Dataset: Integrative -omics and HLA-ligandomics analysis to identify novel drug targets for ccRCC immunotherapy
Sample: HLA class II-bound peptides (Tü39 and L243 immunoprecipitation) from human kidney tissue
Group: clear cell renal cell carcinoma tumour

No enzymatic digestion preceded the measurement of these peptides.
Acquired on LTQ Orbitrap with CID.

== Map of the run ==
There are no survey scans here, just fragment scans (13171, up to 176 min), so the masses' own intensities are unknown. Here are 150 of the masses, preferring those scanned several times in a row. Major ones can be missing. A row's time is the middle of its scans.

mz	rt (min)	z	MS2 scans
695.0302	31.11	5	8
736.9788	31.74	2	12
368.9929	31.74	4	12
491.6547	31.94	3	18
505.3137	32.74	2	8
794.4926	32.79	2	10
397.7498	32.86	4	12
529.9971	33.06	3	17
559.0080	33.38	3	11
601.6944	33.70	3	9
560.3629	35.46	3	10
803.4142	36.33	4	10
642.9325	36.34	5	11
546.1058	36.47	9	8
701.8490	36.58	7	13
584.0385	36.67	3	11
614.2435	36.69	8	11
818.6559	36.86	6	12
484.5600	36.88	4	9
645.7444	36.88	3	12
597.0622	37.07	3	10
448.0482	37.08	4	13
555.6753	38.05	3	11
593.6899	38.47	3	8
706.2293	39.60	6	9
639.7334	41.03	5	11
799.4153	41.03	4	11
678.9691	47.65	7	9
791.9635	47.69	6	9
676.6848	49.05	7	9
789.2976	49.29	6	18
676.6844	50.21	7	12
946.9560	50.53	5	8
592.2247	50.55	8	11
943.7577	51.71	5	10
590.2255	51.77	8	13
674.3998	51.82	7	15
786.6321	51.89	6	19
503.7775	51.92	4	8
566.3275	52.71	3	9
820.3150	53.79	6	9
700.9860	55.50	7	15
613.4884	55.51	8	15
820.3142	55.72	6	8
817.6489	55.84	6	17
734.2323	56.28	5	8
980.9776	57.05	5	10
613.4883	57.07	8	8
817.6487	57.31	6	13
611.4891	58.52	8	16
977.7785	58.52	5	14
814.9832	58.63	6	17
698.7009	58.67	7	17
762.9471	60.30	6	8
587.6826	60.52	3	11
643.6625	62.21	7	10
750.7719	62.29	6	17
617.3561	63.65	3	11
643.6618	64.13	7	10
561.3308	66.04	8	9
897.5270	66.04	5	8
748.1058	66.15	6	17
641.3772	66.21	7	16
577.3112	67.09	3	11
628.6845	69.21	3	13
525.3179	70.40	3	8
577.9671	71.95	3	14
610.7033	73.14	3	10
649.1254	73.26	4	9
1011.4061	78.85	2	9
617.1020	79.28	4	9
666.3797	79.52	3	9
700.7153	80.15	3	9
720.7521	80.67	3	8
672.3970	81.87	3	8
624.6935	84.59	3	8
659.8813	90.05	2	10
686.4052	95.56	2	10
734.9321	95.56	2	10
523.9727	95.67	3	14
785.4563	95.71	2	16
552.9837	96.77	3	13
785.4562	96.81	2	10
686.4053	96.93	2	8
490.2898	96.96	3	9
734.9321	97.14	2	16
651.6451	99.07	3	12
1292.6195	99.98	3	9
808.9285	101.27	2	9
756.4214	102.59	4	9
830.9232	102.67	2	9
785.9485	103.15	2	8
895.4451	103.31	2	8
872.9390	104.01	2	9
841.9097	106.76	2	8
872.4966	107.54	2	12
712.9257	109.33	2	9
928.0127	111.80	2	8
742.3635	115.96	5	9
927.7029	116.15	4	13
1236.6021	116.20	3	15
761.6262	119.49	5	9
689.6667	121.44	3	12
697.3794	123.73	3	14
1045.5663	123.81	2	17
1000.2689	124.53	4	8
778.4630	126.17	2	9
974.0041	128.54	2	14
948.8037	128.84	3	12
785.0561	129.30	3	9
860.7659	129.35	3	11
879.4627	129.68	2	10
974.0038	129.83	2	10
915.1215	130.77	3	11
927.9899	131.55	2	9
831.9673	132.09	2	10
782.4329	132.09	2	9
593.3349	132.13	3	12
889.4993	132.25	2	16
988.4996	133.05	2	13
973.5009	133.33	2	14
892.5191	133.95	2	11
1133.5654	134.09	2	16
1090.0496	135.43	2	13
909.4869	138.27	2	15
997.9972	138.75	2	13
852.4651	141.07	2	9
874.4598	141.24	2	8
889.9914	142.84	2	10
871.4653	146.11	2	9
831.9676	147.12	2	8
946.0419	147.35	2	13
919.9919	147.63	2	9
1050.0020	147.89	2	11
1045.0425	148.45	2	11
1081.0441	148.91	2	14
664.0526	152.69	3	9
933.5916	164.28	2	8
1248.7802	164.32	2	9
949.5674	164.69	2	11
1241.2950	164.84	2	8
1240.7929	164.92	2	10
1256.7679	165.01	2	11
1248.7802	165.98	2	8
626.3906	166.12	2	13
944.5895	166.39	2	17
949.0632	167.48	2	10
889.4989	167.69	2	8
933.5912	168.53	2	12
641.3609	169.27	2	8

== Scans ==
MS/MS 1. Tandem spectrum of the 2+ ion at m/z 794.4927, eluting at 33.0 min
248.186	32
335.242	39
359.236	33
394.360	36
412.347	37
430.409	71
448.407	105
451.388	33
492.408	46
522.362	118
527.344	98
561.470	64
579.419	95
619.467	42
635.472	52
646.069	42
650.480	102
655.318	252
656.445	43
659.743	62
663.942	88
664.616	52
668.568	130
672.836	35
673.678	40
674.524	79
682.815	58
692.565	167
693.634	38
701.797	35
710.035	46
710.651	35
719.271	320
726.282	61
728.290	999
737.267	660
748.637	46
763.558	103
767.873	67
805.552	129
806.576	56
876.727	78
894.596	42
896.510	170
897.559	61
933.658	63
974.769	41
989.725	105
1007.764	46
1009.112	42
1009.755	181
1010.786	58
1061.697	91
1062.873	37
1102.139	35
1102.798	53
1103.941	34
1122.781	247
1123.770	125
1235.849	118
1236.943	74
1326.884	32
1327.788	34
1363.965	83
Interpretation: HSKIIIIKKGHAKD (confidence 90%)
Source protein: Insulin-like growth factor-binding protein 3 (IGFBP3, P17936)
Assignments: 805.552 -> b7 | 522.362 -> b9-H2O(2+) | 1235.849 -> y11 | 663.942 -> b12(2+) | 1363.965 -> y12 | 933.658 -> b8 | 1326.884 -> b12

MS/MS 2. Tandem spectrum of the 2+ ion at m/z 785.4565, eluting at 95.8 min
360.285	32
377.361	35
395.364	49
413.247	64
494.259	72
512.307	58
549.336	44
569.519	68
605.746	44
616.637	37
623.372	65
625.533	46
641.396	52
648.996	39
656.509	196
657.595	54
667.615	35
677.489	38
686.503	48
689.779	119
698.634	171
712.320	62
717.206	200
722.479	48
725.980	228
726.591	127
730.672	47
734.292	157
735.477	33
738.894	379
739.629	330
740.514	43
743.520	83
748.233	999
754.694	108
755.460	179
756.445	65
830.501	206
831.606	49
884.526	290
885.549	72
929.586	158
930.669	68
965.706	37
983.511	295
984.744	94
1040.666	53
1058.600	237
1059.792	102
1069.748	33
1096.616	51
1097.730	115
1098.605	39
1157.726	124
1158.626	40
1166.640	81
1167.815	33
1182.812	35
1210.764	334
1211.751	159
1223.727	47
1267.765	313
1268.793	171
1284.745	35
Interpretation: TPTLVEVSRNLGKVG (confidence 90%)
Source protein: Albumin (ALB, P02768)
Assignments: 1267.765 -> b12 | 1058.600 -> y10 | 830.501 -> y8 | 929.586 -> y9 | 1157.726 -> y11 | 623.372 -> b6-H2O | 413.247 -> b4 | 512.307 -> b5

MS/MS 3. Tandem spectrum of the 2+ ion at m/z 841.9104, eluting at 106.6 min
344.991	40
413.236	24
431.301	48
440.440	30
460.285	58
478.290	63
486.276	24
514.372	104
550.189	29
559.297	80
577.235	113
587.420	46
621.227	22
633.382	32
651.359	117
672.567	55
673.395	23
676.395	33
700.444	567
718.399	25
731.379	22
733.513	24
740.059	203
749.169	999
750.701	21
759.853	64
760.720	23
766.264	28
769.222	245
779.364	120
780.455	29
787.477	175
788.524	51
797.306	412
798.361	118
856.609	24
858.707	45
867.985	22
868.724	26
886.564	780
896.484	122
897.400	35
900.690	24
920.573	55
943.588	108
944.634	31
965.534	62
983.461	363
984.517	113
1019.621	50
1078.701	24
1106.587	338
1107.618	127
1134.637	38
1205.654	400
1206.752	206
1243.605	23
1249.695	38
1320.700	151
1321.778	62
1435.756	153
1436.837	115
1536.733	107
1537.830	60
Interpretation: GEPRFISVGYVDDTQ (confidence 98%)
Source protein: HLA class I histocompatibility antigen, B alpha chain (HLA-B, P01889) (or a close relative)
Assignments: 797.306 -> y7 | 1205.654 -> b11 | 983.461 -> y9 | 1106.587 -> b10 | 1435.756 -> b13 | 1320.700 -> b12 | 779.364 -> y7-H2O | 577.235 -> y5 | 1536.733 -> b14 | 759.853 -> b14-H2O(2+) | 1243.605 -> y11

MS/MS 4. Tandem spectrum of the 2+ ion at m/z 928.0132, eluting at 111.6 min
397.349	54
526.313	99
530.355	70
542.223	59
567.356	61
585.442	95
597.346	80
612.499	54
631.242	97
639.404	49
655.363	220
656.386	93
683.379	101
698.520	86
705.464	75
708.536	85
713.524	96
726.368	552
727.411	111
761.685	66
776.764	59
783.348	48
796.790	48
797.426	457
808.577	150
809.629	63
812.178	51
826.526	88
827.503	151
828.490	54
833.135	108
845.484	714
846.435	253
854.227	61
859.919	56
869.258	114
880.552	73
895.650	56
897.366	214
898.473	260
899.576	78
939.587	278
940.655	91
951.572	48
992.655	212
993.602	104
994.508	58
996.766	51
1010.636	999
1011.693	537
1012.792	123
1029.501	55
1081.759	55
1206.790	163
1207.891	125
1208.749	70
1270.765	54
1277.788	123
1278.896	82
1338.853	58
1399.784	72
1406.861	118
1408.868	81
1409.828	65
Interpretation: (ac)-ATLKEKLIAPVAEEEAT (confidence 50%) or ATLKEK(ac)LIAPVAEEEAT (confidence 35%) or anything else (confidence 15%)
The peaks do not settle the modification site.
Source protein: L-lactate dehydrogenase B chain (LDHB, P07195)
Assignments for the first candidate: 1010.636 -> b9 | 939.587 -> b8 | 992.655 -> b9-H2O | 1206.790 -> b11 | 1277.788 -> b12 | 1406.861 -> b13 | 993.602 -> b9-NH3 | 631.242 -> y6-H2O | 826.526 -> b7 | 1399.784 -> y13 | 1029.501 -> y10 | 639.404 -> b12(2+)

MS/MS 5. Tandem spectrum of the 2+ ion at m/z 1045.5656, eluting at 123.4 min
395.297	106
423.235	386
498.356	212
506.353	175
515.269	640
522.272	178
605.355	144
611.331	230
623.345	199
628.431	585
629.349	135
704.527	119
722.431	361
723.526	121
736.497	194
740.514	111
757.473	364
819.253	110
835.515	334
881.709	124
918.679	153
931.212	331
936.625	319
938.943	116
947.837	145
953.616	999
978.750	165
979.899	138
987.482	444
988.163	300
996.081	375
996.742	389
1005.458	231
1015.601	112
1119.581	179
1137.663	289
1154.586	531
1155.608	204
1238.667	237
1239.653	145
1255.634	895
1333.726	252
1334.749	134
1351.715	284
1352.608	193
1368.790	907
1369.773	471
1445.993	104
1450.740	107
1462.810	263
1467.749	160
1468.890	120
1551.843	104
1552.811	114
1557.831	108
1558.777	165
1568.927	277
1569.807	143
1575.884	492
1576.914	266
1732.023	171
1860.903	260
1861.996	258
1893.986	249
Interpretation: VPPEVTVLTNSPVELREPN (confidence 99%)
Source protein: HLA class II histocompatibility antigen, DR alpha chain (HLA-DRA, P01903)
Assignments: 1255.634 -> y11 | 515.269 -> y4 | 1154.586 -> y10 | 1575.884 -> b15 | 987.482 -> y18-NH3(2+) | 423.235 -> b4 | 722.431 -> b7 | 835.515 -> b8 | 1137.663 -> b11 | 1351.715 -> y12-NH3 | 1576.914 -> b15+i | 1462.810 -> b14 | 1333.726 -> b13 | 1893.986 -> y17 | 611.331 -> y5-NH3 | 1155.608 -> y10+i | 623.345 -> b6 | 1119.581 -> b11-H2O | 522.272 -> b5 | 1732.023 -> b16 | 1558.777 -> b15-NH3 | 1467.749 -> y13 | 605.355 -> b6-H2O | 1334.749 -> b13+i | 1557.831 -> b15-H2O | 1450.740 -> y13-NH3 | 1551.843 -> y14-NH3

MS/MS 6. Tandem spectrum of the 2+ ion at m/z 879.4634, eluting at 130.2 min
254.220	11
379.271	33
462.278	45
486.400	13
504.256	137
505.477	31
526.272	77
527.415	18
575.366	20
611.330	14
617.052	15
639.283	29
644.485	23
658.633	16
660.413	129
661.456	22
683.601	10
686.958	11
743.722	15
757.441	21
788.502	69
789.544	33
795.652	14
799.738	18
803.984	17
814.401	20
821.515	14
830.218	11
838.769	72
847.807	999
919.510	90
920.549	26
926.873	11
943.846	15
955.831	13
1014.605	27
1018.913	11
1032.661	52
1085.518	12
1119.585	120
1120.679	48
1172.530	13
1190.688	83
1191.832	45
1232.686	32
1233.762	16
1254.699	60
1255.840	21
Interpretation: (pyro)-QPLGM(ox)ISLMKRPPGFS (confidence 90%)
Source protein: Kininogen-1 (KNG1, P01042)
Assignments: 504.256 -> y5 | 1119.585 -> y10 | 919.510 -> y8 | 1190.688 -> b11-CH4SO | 1254.699 -> b11 | 1232.686 -> y11 | 1014.605 -> y9-H2O

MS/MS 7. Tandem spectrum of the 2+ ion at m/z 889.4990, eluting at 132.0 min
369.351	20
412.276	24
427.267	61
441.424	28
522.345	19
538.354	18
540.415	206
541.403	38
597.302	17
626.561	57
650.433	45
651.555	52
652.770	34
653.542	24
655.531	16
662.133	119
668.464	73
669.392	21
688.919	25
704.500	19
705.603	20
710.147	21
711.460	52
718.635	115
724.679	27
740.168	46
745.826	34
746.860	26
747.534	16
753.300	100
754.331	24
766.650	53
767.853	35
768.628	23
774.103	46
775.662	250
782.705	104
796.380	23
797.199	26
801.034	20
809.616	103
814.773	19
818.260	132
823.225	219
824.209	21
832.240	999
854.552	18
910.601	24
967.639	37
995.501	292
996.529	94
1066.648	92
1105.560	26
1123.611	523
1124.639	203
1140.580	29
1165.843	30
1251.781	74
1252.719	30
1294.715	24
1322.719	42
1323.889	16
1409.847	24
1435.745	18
Interpretation: GPVDEVRELQKAIGAVP (confidence 90%)
Source protein: Cathepsin D (CTSD, P07339)
Assignments: 1123.611 -> b10 | 995.501 -> b9 | 1322.719 -> b12 | 1105.560 -> b10-H2O | 1294.715 -> a12 | 1409.847 -> y13 | 1435.745 -> b13 | 597.302 -> b6

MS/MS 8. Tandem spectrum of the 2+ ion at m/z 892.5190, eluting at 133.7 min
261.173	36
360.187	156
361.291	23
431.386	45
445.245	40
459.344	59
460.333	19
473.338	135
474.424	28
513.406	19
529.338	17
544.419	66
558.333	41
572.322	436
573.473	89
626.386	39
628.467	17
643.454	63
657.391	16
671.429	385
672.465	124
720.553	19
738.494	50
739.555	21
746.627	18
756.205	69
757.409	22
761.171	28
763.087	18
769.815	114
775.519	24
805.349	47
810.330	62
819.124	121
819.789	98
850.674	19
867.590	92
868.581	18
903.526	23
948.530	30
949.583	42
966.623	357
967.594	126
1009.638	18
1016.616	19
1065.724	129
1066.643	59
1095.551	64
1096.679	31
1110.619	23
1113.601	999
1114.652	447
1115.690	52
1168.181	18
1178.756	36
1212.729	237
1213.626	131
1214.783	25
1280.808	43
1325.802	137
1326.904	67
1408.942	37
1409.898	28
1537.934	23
Interpretation: VPYVIVPLKTGLQEVE (confidence 90%)
Source protein: Complement C3 (C3, P01024)
Assignments: 1113.601 -> y10 | 572.322 -> b5 | 671.429 -> b6 | 1212.729 -> y11 | 360.187 -> b3 | 1325.802 -> y12 | 1280.808 -> b12 | 1537.934 -> b14 | 757.409 -> y7-H2O | 1009.638 -> b9

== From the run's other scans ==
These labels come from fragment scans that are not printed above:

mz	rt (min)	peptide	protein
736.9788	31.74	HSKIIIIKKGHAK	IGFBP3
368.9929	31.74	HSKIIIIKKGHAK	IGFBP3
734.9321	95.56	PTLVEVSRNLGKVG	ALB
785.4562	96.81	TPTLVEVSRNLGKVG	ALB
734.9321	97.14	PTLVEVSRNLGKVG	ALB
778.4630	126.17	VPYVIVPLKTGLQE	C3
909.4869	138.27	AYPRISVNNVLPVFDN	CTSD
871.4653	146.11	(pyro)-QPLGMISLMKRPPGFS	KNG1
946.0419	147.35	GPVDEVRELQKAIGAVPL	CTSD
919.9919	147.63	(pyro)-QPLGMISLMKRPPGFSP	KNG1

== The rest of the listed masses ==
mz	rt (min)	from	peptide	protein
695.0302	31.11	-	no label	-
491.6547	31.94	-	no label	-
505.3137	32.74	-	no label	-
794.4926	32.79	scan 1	HSKIIIIKKGHAKD	IGFBP3
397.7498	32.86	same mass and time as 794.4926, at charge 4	HSKIIIIKKGHAKD	IGFBP3
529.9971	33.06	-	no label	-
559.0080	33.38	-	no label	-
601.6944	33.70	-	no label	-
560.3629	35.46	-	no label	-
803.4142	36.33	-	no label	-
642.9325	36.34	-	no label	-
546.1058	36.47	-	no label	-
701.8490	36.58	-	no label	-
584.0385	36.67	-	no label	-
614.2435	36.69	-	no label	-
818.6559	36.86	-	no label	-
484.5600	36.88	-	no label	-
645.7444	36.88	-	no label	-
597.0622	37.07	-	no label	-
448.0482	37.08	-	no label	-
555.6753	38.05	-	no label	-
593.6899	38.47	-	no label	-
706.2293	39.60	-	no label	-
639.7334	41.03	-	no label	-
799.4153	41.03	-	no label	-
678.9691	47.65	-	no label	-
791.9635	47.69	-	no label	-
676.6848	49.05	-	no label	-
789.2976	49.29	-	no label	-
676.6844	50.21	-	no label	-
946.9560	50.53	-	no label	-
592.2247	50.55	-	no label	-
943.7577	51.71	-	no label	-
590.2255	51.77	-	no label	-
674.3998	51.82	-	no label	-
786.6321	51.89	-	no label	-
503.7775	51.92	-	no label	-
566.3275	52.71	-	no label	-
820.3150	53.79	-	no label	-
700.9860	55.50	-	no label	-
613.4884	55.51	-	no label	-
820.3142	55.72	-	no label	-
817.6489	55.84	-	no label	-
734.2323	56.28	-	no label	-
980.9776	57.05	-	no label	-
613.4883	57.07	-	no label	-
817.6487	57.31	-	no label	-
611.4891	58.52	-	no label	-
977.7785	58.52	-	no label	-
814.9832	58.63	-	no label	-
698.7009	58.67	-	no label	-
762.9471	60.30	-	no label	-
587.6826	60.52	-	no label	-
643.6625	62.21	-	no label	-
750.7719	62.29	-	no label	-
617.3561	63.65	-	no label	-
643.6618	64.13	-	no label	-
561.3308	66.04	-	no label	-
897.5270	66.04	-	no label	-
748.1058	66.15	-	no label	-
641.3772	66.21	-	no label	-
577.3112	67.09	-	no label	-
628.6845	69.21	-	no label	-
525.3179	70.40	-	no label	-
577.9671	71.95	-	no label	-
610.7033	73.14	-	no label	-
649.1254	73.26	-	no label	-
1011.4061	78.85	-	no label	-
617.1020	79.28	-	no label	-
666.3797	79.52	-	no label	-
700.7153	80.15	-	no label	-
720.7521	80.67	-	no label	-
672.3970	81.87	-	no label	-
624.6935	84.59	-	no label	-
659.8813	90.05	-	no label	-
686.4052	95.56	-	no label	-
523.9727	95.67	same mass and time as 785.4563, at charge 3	TPTLVEVSRNLGKVG	ALB
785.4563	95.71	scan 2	TPTLVEVSRNLGKVG	ALB
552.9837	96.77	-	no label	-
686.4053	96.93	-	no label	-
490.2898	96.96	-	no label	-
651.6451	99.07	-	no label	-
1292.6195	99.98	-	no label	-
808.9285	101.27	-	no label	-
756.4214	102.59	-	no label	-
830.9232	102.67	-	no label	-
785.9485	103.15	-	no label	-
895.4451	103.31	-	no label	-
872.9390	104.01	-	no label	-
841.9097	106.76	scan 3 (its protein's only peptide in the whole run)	GEPRFISVGYVDDTQ	HLA-B (or a close relative) (rests on one peptide)
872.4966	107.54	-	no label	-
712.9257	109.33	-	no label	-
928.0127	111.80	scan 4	(ac)-ATLKEKLIAPVAEEEAT (site uncertain)	LDHB
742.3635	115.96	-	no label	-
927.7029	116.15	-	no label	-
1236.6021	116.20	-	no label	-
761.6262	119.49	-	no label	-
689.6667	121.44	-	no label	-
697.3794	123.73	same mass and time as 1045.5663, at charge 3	VPPEVTVLTNSPVELREPN	HLA-DRA
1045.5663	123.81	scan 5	VPPEVTVLTNSPVELREPN	HLA-DRA
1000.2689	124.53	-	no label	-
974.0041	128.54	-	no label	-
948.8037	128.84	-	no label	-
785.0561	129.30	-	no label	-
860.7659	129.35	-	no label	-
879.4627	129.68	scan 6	(pyro)-QPLGM(ox)ISLMKRPPGFS	KNG1
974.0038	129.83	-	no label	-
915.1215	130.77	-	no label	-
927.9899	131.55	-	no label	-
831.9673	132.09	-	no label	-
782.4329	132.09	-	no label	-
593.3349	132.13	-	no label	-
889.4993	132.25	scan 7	GPVDEVRELQKAIGAVP	CTSD
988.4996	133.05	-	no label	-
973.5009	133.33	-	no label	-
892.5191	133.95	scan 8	VPYVIVPLKTGLQEVE	C3
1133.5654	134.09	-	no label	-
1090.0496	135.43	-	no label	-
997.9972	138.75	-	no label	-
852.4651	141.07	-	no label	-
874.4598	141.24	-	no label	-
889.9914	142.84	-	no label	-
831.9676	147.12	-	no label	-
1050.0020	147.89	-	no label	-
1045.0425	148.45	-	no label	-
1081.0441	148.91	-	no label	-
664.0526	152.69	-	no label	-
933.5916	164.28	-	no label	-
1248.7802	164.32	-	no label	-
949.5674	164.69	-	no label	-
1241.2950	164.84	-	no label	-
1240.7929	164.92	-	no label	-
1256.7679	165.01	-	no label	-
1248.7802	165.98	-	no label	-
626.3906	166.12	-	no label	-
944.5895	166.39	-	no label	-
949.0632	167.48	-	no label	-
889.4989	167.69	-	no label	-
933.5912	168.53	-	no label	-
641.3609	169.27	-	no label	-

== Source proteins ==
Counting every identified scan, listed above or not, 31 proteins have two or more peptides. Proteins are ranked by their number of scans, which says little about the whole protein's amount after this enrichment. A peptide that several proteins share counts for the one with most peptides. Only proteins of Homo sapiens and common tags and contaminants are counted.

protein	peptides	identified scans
Albumin (ALB, P02768)	16	55
HLA class II histocompatibility antigen, DR alpha chain (HLA-DRA, P01903)	7	34
Kininogen-1 (KNG1, P01042)	4	24
Cathepsin D (CTSD, P07339)	9	23
HLA class II histocompatibility antigen gamma chain (CD74, P04233)	7	21
Insulin-like growth factor-binding protein 3 (IGFBP3, P17936)	6	21
Lipopolysaccharide-binding protein (LBP, P18428)	7	19
Complement C3 (C3, P01024)	10	18
Elongation factor 1-alpha 1 (EEF1A1, P68104) (or a close relative)	8	13
Apolipoprotein A-II (APOA2, P02652)	7	11
Alpha-1-antitrypsin (SERPINA1, P01009)	6	10
L-lactate dehydrogenase B chain (LDHB, P07195)	4	9
Gamma-interferon-inducible lysosomal thiol reductase (IFI30, P13284)	4	9
Amyloid-beta precursor protein (APP, P05067)	3	8
Receptor-type tyrosine-protein phosphatase gamma (PTPRG, P23470)	3	8
Macrophage colony-stimulating factor 1 receptor (CSF1R, P07333)	2	7
Transforming growth factor-beta-induced protein ig-h3 (TGFBI, Q15582)	5	6
Protein CDV3 homolog (CDV3, Q9UKY7)	5	6
Apolipoprotein A-IV (APOA4, P06727)	4	6
Serum amyloid P-component (APCS, P02743)	4	6
Synaptosomal-associated protein 23 (SNAP23, O00161)	3	6
Pyruvate kinase PKM (PKM, P14618)	3	6
Heat shock cognate 71 kDa protein (HSPA8, P11142)	3	4
Fetuin-B (FETUB, Q9UGM5)	2	4
26S proteasome complex subunit SEM1 (SEM1, P60896)	2	4
2,4-dienoyl-CoA reductase [(3E)-enoyl-CoA-producing], mitochondrial (DECR1, Q16698)	2	3
Galectin-3 (LGALS3, P17931)	2	3
Beta-2-glycoprotein 1 (APOH, P02749)	2	3
Clathrin heavy chain 1 (CLTC, Q00610)	2	3
Lysosomal protective protein (CTSA, P10619)	2	2
Nucleobindin-1 (NUCB1, Q02818)	2	2